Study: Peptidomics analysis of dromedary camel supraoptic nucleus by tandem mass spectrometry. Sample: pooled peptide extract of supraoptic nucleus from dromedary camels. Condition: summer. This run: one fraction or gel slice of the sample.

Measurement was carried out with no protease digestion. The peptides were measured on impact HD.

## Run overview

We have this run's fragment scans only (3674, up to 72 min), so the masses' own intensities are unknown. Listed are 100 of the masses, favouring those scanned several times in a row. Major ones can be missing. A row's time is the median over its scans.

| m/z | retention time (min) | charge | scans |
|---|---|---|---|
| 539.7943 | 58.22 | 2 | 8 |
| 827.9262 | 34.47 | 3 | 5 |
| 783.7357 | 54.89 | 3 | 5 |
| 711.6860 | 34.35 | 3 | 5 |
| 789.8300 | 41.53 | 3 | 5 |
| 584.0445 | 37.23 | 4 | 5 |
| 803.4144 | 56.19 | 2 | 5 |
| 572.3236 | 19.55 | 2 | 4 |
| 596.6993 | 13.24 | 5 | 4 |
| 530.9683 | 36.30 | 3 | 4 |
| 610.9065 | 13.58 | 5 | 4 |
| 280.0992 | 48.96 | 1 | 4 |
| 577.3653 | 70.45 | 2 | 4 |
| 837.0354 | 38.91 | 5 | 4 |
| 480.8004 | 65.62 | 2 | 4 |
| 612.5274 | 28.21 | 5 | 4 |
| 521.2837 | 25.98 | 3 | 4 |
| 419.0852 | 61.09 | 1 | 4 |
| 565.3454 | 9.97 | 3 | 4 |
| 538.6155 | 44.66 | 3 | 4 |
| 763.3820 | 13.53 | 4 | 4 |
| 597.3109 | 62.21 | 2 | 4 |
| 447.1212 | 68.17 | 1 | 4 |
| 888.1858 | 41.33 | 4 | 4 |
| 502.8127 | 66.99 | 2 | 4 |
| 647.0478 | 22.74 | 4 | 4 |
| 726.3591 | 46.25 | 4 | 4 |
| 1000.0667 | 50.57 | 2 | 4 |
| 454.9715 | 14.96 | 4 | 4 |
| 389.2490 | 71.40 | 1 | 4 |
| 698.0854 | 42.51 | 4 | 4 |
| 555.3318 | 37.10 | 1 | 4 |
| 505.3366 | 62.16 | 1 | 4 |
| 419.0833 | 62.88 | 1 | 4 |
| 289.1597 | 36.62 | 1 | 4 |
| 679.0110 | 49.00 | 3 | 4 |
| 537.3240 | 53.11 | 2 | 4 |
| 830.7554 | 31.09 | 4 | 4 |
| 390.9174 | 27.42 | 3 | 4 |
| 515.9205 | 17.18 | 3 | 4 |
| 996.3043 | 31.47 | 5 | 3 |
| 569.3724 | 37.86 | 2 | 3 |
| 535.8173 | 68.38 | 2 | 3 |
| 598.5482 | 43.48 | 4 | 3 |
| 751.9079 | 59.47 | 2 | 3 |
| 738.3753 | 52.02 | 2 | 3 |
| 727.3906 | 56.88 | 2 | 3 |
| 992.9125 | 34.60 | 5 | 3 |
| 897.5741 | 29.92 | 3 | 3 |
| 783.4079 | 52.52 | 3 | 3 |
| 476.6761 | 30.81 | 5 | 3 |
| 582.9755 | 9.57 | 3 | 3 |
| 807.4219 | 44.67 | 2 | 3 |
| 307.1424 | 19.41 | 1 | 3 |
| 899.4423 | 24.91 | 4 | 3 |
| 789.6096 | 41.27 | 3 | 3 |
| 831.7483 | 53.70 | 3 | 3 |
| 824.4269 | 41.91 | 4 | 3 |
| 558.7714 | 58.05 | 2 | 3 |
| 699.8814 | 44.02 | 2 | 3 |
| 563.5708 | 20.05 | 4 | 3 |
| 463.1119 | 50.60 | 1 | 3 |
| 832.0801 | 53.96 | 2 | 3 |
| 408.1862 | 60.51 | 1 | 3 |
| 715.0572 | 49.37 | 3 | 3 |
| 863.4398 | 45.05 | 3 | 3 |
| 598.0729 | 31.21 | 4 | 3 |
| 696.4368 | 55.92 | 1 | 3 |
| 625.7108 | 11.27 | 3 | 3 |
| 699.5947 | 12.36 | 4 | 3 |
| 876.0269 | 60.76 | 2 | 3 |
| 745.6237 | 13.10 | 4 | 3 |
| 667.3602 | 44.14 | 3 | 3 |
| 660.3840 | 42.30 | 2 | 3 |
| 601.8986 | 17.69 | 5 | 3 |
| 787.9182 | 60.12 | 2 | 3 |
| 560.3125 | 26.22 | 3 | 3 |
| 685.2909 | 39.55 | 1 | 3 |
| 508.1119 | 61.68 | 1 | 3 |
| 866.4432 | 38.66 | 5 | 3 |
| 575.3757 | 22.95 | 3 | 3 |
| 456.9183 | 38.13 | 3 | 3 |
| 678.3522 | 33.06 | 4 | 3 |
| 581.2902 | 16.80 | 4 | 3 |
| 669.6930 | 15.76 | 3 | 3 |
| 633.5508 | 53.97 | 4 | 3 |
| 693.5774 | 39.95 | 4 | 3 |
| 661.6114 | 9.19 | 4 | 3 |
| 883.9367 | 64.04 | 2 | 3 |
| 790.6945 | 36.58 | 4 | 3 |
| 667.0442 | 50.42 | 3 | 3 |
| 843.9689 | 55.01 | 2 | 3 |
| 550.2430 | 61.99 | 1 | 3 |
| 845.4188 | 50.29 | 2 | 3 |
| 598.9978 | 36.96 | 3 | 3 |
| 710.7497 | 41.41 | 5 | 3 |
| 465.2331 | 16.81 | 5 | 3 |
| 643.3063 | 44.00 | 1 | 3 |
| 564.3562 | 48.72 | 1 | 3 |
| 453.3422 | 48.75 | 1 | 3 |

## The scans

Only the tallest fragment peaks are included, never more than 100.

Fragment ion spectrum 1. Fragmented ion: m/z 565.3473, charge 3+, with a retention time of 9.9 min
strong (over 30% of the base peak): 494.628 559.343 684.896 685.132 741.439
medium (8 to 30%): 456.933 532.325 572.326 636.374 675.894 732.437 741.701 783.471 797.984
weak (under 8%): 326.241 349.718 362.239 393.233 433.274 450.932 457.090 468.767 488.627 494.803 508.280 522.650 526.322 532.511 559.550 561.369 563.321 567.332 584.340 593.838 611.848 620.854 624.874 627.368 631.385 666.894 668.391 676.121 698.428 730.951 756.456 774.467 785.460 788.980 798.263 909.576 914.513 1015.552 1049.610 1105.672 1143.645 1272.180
Possible identities:
#1 VLLPKKTESHKAKSK (prob. 99%)
Source protein: a variant or close relative of Histone H4 (Cadr_000022263, A0A5N4CQI7)
Ion assignments: y12++ 684.896; y13++ 741.439; y13+++ 494.628; precursor-H2O+++ 559.343; y12+++ 456.933; y12-H2O++ 675.894; y14+++ 532.325; y14++ 797.984; y11++ 636.374; y10++ 572.326; y13-H2O++ 732.437; b10++ 567.332; y7++ 393.233; b11++ 631.385; y5 561.369; b13++ 730.951; y4 433.274; y9 1015.552; b12++ 666.894; b3 326.241; b14++ 774.467; y10 1143.645; y10-H2O++ 563.321; y9++ 508.280; y11-H2O++ 627.368; y14-H2O++ 788.980; y7 785.460; y6++ 349.718; y6 698.428; b8 909.576; internal PKKTE 584.340; y3 362.239; y8 914.513

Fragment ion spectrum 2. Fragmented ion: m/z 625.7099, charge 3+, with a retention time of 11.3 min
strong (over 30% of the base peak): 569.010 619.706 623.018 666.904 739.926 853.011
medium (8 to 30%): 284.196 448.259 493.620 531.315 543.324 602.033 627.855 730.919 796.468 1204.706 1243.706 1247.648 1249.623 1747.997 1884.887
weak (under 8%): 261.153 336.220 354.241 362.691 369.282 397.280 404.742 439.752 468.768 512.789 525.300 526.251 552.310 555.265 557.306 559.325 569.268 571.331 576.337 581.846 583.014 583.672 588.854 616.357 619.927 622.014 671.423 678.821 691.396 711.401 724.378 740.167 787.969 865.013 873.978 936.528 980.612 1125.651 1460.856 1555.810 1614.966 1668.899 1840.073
Possible identities:
#1 AVLLPKKTESHKPGKNK (prob. 99%)
Source protein: Histone H2A (Cadr_000024876, A0A5N4CPQ6)
Ion assignments: y13++ 739.926; precursor-H2O+++ 619.706; y15+++ 569.010; b12++ 666.904; y15++ 853.011; y5 543.324; y14++ 796.468; b3 284.196; y14+++ 531.315; y13-H2O++ 730.919; y16+++ 602.033; y8++ 448.259; b11 1204.706; b16++ 865.013; b15 1614.966; b4 397.280; y6 671.423; y7++ 404.742; b9 980.612; y12++ 691.396; y2 261.153; y8-NH3++ 439.752; y9++ 512.789

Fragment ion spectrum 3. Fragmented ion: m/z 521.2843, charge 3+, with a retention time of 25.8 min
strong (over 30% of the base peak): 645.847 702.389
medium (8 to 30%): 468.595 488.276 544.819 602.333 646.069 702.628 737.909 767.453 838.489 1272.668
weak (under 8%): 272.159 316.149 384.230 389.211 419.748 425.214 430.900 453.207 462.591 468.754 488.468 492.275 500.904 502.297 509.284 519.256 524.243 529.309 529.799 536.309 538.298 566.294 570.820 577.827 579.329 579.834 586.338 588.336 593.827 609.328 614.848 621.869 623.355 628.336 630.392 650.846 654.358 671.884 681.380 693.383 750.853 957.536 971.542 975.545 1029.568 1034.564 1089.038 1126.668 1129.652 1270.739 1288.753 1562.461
Possible identities:
#1 SALSDLHAHKLRVD (prob. 99%)
Source protein: Hemoglobin subunit alpha (HBA, P63106) (or a close relative)
Ion assignments: y11++ 645.847; y12++ 702.389; y9++ 544.819; y10++ 602.333; y11-H2O 1272.668; y8++ 488.276; y12+++ 468.595; y13++ 737.909; y6 767.453; y7 838.489; y12-H2O++ 693.383; y5 630.392; y13+++ 492.275; y4 502.297; internal SDLH 453.207; y7++ 419.748; y8 975.545; y11+++ 430.900; y6++ 384.230; y3 389.211; internal LSD 316.149; y8-H2O 957.536; b3 272.159; y9-NH3++ 536.309

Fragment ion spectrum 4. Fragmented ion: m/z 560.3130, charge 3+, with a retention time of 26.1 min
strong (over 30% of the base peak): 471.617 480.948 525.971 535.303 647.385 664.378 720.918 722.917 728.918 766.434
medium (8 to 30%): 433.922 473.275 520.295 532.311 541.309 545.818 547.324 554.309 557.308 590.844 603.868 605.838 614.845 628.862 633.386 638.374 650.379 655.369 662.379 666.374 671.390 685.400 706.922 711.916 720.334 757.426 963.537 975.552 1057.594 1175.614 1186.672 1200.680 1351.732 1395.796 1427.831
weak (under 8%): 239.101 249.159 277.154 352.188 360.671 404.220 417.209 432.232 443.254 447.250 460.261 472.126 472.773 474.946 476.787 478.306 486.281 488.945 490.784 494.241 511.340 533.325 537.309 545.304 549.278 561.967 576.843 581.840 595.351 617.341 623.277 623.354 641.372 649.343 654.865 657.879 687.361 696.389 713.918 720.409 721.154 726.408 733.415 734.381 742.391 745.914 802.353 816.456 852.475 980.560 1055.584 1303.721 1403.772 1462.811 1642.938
Possible identities:
#1 FSLTRETKKHVLYG (prob. 99%)
Source protein: Thy-1 membrane glycoprotein (Cadr_000028874, A0A5N4C7D9)
Ion assignments: b12++ 720.918; y13++ 766.434; y12++ 722.917; b11++ 664.378; y11++ 666.374; b10-H2O++ 605.838; b10++ 614.845; precursor-H2O+++ 554.309; y8++ 473.275; b12-H2O++ 711.916; b8 963.537; b11-H2O++ 655.369; y13-H2O++ 757.426; b9-H2O++ 537.309; b6 734.381; y2 239.101; y3 352.188; y12-H2O++ 713.918

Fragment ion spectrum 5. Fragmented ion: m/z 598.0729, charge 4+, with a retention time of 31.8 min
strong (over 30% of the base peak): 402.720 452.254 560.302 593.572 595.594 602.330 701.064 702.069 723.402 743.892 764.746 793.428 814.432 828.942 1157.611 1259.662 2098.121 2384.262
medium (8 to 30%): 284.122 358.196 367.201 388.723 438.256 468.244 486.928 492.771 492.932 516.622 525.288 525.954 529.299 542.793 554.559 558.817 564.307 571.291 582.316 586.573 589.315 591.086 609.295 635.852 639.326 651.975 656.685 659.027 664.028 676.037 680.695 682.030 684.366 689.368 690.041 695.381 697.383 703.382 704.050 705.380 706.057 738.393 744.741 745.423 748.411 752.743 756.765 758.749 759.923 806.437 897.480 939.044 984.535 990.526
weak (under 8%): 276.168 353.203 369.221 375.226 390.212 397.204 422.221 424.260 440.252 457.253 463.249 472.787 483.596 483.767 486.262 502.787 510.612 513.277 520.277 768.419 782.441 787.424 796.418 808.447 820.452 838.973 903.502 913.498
Possible identities:
#1 PGELAKHAVSEGTKAVTKYTSSK (prob. 99%)
Source protein: Histone H4 (Cadr_000022244, A0A5N4CT25)
Ion assignments: y22+++ 764.746; precursor-H2O++++ 593.572; y14++ 743.892; b18+++ 602.330; b9++ 452.254; b8++ 402.720; y16++ 828.942; y7 814.432; b11++ 560.302; b13-H2O 1259.662; y15++ 793.428; y6-H2O 695.381; y12++ 635.852; b15+++ 492.932; b13++ 639.326; b16+++ 525.954; b7++ 367.201; y9++ 492.771; b10 990.526; b14++ 703.382; b7-H2O++ 358.196; y17++ 897.480; b19+++ 656.685; b5 468.244; y9 984.535; b3 284.122; b8-NH3 787.424; y8++ 457.253; b4 397.204; y8 913.498; y4 422.221; a5 440.252; y9-H2O++ 483.767; y7-H2O 796.418; b9 903.502

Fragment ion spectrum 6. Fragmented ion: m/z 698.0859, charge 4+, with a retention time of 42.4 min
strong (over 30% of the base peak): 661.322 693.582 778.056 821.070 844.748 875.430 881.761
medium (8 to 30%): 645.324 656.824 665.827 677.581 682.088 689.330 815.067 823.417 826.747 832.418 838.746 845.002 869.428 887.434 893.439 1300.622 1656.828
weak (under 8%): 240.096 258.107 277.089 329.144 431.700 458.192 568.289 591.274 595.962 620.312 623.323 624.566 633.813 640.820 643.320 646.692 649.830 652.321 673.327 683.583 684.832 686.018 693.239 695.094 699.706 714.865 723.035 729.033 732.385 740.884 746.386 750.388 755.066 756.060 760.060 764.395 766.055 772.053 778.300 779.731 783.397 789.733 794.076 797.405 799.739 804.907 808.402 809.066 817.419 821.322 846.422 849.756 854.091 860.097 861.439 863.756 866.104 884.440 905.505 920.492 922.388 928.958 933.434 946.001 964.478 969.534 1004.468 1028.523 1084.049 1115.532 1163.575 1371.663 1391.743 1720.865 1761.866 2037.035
Possible identities:
#1 (+42.01)-SQAEFEKAAEEVKHLKTKPADDEM(+15.99) (prob. 99%)
Source protein: Acyl-CoA-binding protein (Cadr_000006694, A0A5N4E7I5)
Ion assignments: y22+++ 844.748; y21+++ 821.070; precursor-H2O++++ 693.582; b23+++ 875.430; y20+++ 778.056; y23+++ 887.434; y23++++ 665.827; precursor-CH4SO++++ 682.088; b22+++ 832.418; y14 1656.828; y11 1300.622; y15++ 893.439; y19+++ 729.033; y17++ 964.478; y16++ 928.958; y18+++ 686.018; b3 329.144; b18+++ 699.706; b21+++ 794.076; y13++ 764.395; y6 693.239; y22++++ 633.813; b16+++ 623.323; b4 458.192; y17+++ 643.320; y15-H2O++ 884.440; y18++ 1028.523; y12++ 714.865; b2-H2O 240.096; y15-CH4SO++ 861.439; y8 922.388; b7++ 431.700; b8 933.434; b2 258.107; y2-H2O 277.089; y19-H2O++ 1084.049; y15+++ 595.962; b9 1004.468

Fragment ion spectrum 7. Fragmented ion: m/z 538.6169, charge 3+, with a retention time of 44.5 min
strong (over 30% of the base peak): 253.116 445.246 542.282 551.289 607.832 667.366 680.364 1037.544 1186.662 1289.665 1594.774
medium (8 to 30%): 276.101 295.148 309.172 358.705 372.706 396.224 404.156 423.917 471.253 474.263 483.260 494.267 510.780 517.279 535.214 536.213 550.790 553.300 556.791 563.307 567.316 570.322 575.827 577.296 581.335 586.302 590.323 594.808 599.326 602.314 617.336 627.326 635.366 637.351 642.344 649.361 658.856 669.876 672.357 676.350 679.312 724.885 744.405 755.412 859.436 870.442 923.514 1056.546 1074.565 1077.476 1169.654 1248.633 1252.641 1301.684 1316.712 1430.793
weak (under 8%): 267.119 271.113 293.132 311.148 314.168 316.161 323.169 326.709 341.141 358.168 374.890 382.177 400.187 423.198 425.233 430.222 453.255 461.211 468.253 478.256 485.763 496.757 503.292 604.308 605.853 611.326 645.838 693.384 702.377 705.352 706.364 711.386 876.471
Possible identities:
#1 M(+15.99)QQKLVDKNIFSF (prob. 99%)
Source protein: Cathepsin D (Cadr_000030493, A0A5N4BY99)
Ion assignments: b9++ 551.289; b10++ 607.832; b9-H2O++ 542.282; y2 253.116; b12++ 724.885; b6 744.405; b3 404.156; b8++ 494.267; y7 870.442; b10-NH3++ 599.326; b2 276.101; y11++ 669.876; b7 859.436; internal DKNI 471.253; b6++ 372.706; b11-H2O++ 672.357; y6 755.412; y5 627.326; y3 400.187; b4-CH4SO 468.253; b7++ 430.222; b5++ 323.169; b8-NH3++ 485.763; y3-H2O 382.177; b5-H2O++ 314.168; y10++ 605.853

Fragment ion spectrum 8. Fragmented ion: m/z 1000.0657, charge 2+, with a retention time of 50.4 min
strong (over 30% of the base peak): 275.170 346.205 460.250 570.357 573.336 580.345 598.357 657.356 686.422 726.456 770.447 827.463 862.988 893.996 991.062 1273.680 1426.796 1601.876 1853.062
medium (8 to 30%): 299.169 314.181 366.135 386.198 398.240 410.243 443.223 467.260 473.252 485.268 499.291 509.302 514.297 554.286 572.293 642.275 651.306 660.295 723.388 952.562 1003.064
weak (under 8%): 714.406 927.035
Possible identities:
#1 LVGGASLKPEFVDIINAKQ (prob. 99%)
Source protein: Triosephosphate isomerase (Cadr_000029358, A0A5N4C6L9)
Ion assignments: y4 460.250; b13++ 657.356; precursor-H2O++ 991.062; b8 726.456; b14 1426.796; b17++ 862.988; b18 1853.062; y11 1273.680; y6 686.422; b15++ 770.447; y17++ 893.996; y14 1601.876; b16++ 827.463; y5 573.336; b7 598.357; y2 275.170; b7-H2O 580.345; y3 346.205; internal NAK 314.181; b6 485.268; b5 398.240; b6-H2O 467.260; b10 952.562; internal INA 299.169; y4-NH3 443.223; b18++ 927.035

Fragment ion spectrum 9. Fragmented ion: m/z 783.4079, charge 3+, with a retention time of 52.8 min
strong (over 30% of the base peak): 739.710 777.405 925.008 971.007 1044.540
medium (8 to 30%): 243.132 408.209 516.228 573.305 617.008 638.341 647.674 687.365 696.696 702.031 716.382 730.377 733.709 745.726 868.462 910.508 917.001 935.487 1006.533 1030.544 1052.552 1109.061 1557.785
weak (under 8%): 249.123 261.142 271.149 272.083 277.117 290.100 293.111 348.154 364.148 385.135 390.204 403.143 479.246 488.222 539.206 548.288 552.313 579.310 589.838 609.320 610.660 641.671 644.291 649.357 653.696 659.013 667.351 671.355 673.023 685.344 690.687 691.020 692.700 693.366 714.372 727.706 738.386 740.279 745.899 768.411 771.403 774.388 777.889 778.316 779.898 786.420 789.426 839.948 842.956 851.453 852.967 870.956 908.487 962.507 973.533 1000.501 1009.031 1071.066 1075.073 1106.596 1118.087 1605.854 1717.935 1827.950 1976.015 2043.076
Possible identities:
#1 (+42.01)-ASSDIQVKELEKRASGQAFEL (prob. 99%)
Source protein: Stathmin (Stathmin, A0A5N4DD87)
Ion assignments: precursor-H2O+++ 777.405; b19++ 1044.540; b18++ 971.007; y20+++ 745.726; b20++ 1109.061; y13-H2O++ 730.377; y2-H2O 243.132; b17++ 935.487; y16++ 917.001; y3 408.209; b5 516.228; b15++ 842.956; y10 1106.596; b4 403.143; y17++ 973.533; y15++ 852.967; y16-NH3++ 908.487; y14 1605.854; b4-H2O 385.135; y20++ 1118.087; y18-H2O 2043.076; y11-H2O++ 609.320; y2 261.142; b6 644.291; b18-NH3++ 962.507; b9 1000.501; internal SSD 290.100; b10-H2O++ 548.288; y4 479.246; internal AFE 348.154; y3-H2O 390.204

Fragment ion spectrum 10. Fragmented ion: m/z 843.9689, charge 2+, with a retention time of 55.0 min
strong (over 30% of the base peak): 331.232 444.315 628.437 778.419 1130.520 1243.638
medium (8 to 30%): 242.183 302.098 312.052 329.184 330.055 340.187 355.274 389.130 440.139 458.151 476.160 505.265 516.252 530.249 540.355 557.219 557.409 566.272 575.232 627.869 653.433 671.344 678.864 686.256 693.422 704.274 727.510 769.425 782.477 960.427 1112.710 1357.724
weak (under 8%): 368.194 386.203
Possible identities:
#1 DADSSVEKQVALLKAL (prob. 99%)
Source protein: Protachykinin-1 (Cadr_000007987, A0A5N4E050)
Ion assignments: y3 331.232; b15++ 778.419; b12 1243.638; b11 1130.520; y4 444.315; y6 628.437; b5-H2O 458.151; b5 476.160; b4 389.130; b6-H2O 557.219; y5 557.409; b3 302.098; y13++ 693.422; b13++ 678.864; b7-H2O 686.256; b7 704.274; b10++ 530.249; b9 960.427; b6 575.232; y10 1112.710; b15-H2O++ 769.425; y7 727.510; internal EKQ 386.203; internal EKQ-H2O 368.194

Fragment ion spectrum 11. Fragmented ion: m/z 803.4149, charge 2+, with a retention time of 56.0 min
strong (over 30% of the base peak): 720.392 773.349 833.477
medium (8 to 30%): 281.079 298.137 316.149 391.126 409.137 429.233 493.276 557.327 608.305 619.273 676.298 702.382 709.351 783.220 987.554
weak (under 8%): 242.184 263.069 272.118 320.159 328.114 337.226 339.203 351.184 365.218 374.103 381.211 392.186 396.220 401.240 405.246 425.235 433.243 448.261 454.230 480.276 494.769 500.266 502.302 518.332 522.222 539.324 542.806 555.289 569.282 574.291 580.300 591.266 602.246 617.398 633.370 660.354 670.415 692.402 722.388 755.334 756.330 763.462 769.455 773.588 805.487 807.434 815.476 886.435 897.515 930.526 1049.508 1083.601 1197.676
Possible identities:
#1 DTVIKYLPGPLQDM(+15.99) (prob. 50%)
#2 DTVLKYLPGPLQDM(+15.99) (prob. 50%)
Source protein: Complexin-1 (Cadr_000002409, A0A5N4EI57)
Ion assignments (top candidate): y7 773.349; b7 833.477; b6 720.392; b4 429.233; b3 316.149; y3 409.137; y5 619.273; y2 281.079; y7-CH4SO 709.351; b3-H2O 298.137; internal PGPLQD 608.305; y6 676.298; b5 557.327; internal PGPLQ 493.276; b6-H2O 702.382; b9 987.554; y3-H2O 391.126; internal IKYL 518.332; internal IKY 405.246; y7-NH3 756.330; y8 886.435; b11 1197.676; b8 930.526; internal PLQD 454.230; y5-NH3 602.246; y4 522.222; internal PLQ 339.203; y7-H2O 755.334; internal KYLP 502.302; a4 401.240; internal LPGP 365.218; b7-H2O 815.476; y9 1049.508; y2-H2O 263.069; b5-H2O 539.324; internal IK 242.184; y10-H2O++ 580.300; b10++ 542.806

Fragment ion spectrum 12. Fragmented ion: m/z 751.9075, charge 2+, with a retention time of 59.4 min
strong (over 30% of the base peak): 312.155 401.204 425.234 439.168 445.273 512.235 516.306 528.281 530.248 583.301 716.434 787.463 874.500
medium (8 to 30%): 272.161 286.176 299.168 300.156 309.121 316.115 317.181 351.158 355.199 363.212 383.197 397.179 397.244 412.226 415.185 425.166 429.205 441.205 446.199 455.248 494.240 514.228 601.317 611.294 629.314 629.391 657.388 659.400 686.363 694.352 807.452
Possible identities:
#1 TLADEVSASLAKQGL (prob. 99%)
Source protein: Microtubule-associated protein (Cadr_000019613, A0A5N4D0Z7)
Ion assignments: y9 874.500; b5 530.248; y4 445.273; y5 516.306; y7 716.434; y8 787.463; b5-H2O 512.235; b4 401.204; b4-H2O 383.197; internal ADE 316.115; y6 629.391; b14++ 686.363; a6 601.317; b6 629.314; internal ASL 272.161; b6-H2O 611.294; b3 286.176; internal ADEV 415.185; y3 317.181; y3-NH3 300.156

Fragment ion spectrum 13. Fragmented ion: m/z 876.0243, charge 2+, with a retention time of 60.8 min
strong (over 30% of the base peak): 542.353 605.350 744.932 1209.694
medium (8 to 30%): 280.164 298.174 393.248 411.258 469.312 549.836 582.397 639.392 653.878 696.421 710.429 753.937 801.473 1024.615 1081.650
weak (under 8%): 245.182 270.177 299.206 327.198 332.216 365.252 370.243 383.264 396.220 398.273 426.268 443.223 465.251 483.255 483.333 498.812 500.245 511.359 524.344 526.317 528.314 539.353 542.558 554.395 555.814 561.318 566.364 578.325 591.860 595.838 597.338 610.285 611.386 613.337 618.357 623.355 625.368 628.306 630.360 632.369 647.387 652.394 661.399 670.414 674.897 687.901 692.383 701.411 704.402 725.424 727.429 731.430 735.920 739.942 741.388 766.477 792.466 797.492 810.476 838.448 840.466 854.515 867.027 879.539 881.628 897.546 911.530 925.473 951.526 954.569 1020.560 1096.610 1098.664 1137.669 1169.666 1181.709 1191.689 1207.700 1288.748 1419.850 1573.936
Possible identities:
#1 AKVAVLGASGGIGQPLSLL (prob. 99%)
Source protein: Malate dehydrogenase (Cadr_000023726, A0A5N4CXG3)
Ion assignments: y5 542.353; b14 1209.694; b14++ 605.350; b17-H2O++ 744.932; b16++ 710.429; b15++ 653.878; b17++ 753.937; internal PLS 298.174; b6 582.397; b5 469.312; b18-H2O++ 801.473; internal PLS-H2O 280.164; b12 1024.615; b13 1081.650; internal PLSL 411.258; b9 797.492; y3 332.216; y5-H2O 524.344; b18++ 810.476; internal VAVL 383.264; b4 370.243; b11 911.530; y7 727.429; y6 670.414; precursor-H2O++ 867.027; b16-H2O++ 701.411; b16 1419.850; b10 854.515; b14-H2O 1191.689; internal KVAV 398.273; y13 1169.666; b15-H2O 1288.748; y6-H2O 652.394; y9 897.546; y9-H2O 879.539; y2 245.182; y10 954.569; b3 299.206

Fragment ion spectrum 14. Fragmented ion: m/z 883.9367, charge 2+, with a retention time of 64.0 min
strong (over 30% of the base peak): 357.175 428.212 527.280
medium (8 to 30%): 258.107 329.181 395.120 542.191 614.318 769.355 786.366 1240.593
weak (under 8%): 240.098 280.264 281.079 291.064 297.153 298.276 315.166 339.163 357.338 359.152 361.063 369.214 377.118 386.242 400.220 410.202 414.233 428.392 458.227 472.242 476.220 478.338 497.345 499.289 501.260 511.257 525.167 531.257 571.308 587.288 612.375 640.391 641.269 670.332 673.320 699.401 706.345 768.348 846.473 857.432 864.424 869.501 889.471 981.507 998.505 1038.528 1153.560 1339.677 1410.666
Possible identities:
#1 (+42.01)-ASGVAVSDGVIKVFNDM(+15.99) (prob. 99%)
Source protein: Cofilin-1 (Cofilin-1, A0A5N4BXP5)
Ion assignments: b5 428.212; b4 357.175; b6 527.280; y6 769.355; y3 395.120; y11 1240.593; y4 542.191; b3 258.107; a4 329.181; b7 614.318; b9 786.366; y2 281.079; y5 641.269; b3-H2O 240.098; y9 1038.528; y3-H2O 377.118; y10 1153.560; y8 981.507; internal SGVA 315.166; y12 1339.677; b5-H2O 410.202; y4-NH3 525.167; b4-H2O 339.163; b11 998.505; y13 1410.666; a6 499.289; b9-H2O 768.348; y12++ 670.332; y7-H2O 864.424; a5 400.220; y9-NH3++ 511.257

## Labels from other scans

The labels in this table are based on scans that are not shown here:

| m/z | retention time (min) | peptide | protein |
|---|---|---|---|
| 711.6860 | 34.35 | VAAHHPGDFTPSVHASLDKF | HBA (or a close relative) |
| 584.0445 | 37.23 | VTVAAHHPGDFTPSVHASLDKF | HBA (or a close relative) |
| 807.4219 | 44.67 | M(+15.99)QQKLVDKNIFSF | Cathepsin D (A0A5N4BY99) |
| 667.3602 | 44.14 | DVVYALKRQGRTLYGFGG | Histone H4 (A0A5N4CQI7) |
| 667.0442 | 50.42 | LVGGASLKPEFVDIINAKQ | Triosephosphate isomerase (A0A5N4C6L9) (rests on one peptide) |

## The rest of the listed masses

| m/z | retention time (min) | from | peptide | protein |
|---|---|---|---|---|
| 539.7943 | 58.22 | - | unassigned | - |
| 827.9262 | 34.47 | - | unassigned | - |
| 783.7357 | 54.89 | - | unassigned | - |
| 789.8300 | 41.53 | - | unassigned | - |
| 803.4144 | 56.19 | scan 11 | DTVIKYLPGPLQDM(+15.99) (I or L uncertain) | Complexin-1 (A0A5N4EI57) |
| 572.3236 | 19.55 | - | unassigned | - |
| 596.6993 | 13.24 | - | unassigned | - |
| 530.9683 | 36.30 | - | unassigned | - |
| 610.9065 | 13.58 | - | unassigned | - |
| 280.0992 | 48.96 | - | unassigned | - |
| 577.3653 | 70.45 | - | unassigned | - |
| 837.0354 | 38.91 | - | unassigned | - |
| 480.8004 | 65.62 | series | probably a PEG-type polymer or detergent, one of a series 44.026 Da apart in neutral mass | - |
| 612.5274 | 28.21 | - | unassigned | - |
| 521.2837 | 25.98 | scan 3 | SALSDLHAHKLRVD | HBA (or a close relative) |
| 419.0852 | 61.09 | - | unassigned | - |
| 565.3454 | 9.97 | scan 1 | VLLPKKTESHKAKSK | a variant or close relative of Histone H4 (A0A5N4CQI7) |
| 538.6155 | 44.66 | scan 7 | M(+15.99)QQKLVDKNIFSF | Cathepsin D (A0A5N4BY99) |
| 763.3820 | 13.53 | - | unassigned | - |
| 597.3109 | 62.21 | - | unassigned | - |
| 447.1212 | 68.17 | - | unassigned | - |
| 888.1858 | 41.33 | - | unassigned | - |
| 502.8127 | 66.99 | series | probably a PEG-type polymer or detergent, one of a series 44.026 Da apart in neutral mass | - |
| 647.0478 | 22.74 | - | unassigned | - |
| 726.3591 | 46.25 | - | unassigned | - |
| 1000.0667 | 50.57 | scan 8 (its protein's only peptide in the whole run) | LVGGASLKPEFVDIINAKQ | Triosephosphate isomerase (A0A5N4C6L9) (rests on one peptide) |
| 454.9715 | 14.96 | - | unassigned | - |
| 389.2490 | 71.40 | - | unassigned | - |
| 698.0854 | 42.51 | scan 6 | (+42.01)-SQAEFEKAAEEVKHLKTKPADDEM(+15.99) | Acyl-CoA-binding protein (A0A5N4E7I5) |
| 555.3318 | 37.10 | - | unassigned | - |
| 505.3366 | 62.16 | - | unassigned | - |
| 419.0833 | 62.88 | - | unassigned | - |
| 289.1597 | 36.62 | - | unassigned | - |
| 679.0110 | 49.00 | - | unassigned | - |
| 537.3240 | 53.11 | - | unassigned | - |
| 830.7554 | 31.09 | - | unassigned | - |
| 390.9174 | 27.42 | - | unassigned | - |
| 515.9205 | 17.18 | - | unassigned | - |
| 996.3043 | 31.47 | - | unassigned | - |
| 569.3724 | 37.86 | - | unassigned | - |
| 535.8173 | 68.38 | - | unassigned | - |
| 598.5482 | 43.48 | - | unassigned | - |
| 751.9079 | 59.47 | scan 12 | TLADEVSASLAKQGL | Microtubule-associated protein (A0A5N4D0Z7) |
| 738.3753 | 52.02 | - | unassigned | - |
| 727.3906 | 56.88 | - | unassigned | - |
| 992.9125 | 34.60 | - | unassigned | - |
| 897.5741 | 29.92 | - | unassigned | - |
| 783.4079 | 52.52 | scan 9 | (+42.01)-ASSDIQVKELEKRASGQAFEL | Stathmin |
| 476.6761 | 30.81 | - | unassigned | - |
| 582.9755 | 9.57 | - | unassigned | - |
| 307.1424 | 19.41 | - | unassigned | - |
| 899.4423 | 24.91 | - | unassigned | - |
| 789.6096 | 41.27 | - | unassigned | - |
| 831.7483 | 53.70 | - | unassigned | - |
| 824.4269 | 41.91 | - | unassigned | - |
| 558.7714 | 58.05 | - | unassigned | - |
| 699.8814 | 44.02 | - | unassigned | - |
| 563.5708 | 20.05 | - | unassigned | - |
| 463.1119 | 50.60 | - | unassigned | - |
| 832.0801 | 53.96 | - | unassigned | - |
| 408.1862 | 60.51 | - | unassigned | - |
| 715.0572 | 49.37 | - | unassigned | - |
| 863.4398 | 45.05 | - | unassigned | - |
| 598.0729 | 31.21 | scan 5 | PGELAKHAVSEGTKAVTKYTSSK | Histone H4 (A0A5N4CT25) |
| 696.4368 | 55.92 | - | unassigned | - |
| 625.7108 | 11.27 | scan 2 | AVLLPKKTESHKPGKNK | Histone H2A (A0A5N4CPQ6) |
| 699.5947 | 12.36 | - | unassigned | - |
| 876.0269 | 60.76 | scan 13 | AKVAVLGASGGIGQPLSLL | Malate dehydrogenase (A0A5N4CXG3) |
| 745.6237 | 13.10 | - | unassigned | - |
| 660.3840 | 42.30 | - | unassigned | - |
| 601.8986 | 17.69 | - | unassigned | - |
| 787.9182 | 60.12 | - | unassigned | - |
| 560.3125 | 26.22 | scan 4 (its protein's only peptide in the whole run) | FSLTRETKKHVLYG | Thy-1 membrane glycoprotein (A0A5N4C7D9) (rests on one peptide) |
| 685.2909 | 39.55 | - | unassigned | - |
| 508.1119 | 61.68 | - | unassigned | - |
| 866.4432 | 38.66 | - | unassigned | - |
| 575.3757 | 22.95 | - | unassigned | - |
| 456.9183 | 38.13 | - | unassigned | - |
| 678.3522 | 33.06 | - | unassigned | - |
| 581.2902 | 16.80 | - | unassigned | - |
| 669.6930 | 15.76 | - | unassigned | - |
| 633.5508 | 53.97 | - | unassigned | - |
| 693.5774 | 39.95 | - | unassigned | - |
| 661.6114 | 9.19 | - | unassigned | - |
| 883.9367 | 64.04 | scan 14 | (+42.01)-ASGVAVSDGVIKVFNDM(+15.99) | Cofilin-1 |
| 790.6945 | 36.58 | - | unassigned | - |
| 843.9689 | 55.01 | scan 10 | DADSSVEKQVALLKAL | Protachykinin-1 (A0A5N4E050) |
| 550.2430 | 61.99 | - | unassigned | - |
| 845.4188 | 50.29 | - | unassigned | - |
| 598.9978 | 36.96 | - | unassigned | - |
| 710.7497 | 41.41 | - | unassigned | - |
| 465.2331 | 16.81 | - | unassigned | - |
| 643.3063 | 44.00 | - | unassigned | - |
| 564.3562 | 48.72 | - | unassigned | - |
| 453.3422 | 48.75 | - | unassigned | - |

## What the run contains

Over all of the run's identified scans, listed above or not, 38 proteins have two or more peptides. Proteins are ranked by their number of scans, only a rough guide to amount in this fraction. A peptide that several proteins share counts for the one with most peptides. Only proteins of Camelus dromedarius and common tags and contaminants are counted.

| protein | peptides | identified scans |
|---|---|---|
| Hemoglobin subunit alpha (HBA, P63106) | 11 | 38 |
| Acyl-CoA-binding protein (Cadr_000006694, A0A5N4E7I5) | 9 | 29 |
| Cathepsin D (Cadr_000030493, A0A5N4BY99) | 7 | 29 |
| Histone H4 (Cadr_000022263, A0A5N4CQI7) | 12 | 27 |
| Myelin-oligodendrocyte glycoprotein (Cadr_000022171, A0A5N4CT17) | 7 | 14 |
| Cytochrome b-c1 complex subunit Rieske, mitochondrial (Cadr_000011449, A0A5N4DV04) | 4 | 11 |
| Histone H4 (Cadr_000022244, A0A5N4CT25) | 5 | 10 |
| Malate dehydrogenase (Cadr_000023726, A0A5N4CXG3) | 4 | 10 |
| Complexin-1 (Cadr_000002409, A0A5N4EI57) | 4 | 10 |
| Enolase (Cadr_000013178, A0A5N4DC45) | 4 | 8 |
| Creatine kinase B-type (Cadr_000006514, A0A5N4E2R9) | 3 | 8 |
| Tubulin alpha chain (Cadr_000016892, A0A5N4DF99) | 4 | 7 |
| Stathmin (Stathmin, A0A5N4DD87) | 4 | 7 |
| Superoxide dismutase (MnSOD, A0A0E3Z5I3) | 3 | 7 |
| Protachykinin-1 (Cadr_000007987, A0A5N4E050) | 2 | 7 |
| Cofilin-1 (Cofilin-1, A0A5N4BXP5) | 3 | 6 |
| Macrophage migration inhibitory factor (Cadr_000028313, A0A5N4C8Q5) | 3 | 6 |
| High mobility group protein B1 (Cadr_000012525, A0A5N4D926) | 3 | 5 |
| Protein phosphatase 1 regulatory subunit 1B (Cadr_000019170, A0A5N4D5W2) | 2 | 5 |
| Histone H2A (Cadr_000024876, A0A5N4CPQ6) | 2 | 5 |
| Large ribosomal subunit protein eL34 (Cadr_000007952, A0A5N4E062) | 2 | 5 |
| Hemoglobin subunit beta (HBB, P68231) | 3 | 4 |
| Microtubule-associated protein (Cadr_000019613, A0A5N4D0Z7) | 3 | 4 |
| Peptidyl-prolyl cis-trans isomerase (Cadr_000007702, A0A5N4DYG4) | 3 | 4 |
| Superoxide dismutase [Cu-Zn] (SOD1, H6BDU4) | 2 | 4 |
| Reticulon (Cadr_000018180, A0A5N4D8B8) | 2 | 4 |
| Tubulin beta chain (Cadr_000022490, A0A5N4CQA5) | 2 | 4 |
| Phosphoglycerate mutase (Cadr_000009383, A0A5N4DKB4) | 2 | 4 |
| Synaptotagmin (Cadr_000017275, A0A5N4DHA9) | 2 | 4 |
| Peroxiredoxin-5, mitochondrial (Cadr_000006807, A0A5N4E5Q3) | 2 | 4 |
| ATP synthase F(0) complex subunit e, mitochondrial (Cadr_000002413, A0A5N4EFB2) | 2 | 4 |
| 2',3'-cyclic-nucleotide 3'-phosphodiesterase (Cadr_000019595, A0A5N4D494) | 3 | 3 |
| Phosphoglycerate kinase (Cadr_000003108, A0A5N4C286) | 3 | 3 |
| Annexin (Annexin A6, A0A5N4EE83) | 2 | 3 |
| Agouti-related protein (Cadr_000011259, A0A5N4DUM5) | 2 | 3 |
| Adipogenesis regulatory factor (Cadr_000009002, A0A5N4DJ89) | 2 | 3 |
| Glyceraldehyde-3-phosphate dehydrogenase (Cadr_000029373, A0A5N4C6U9) | 2 | 2 |
| Sodium-and chloride-dependent GABA transporter 3 (Cadr_000020681, A0A5N4D029) | 2 | 2 |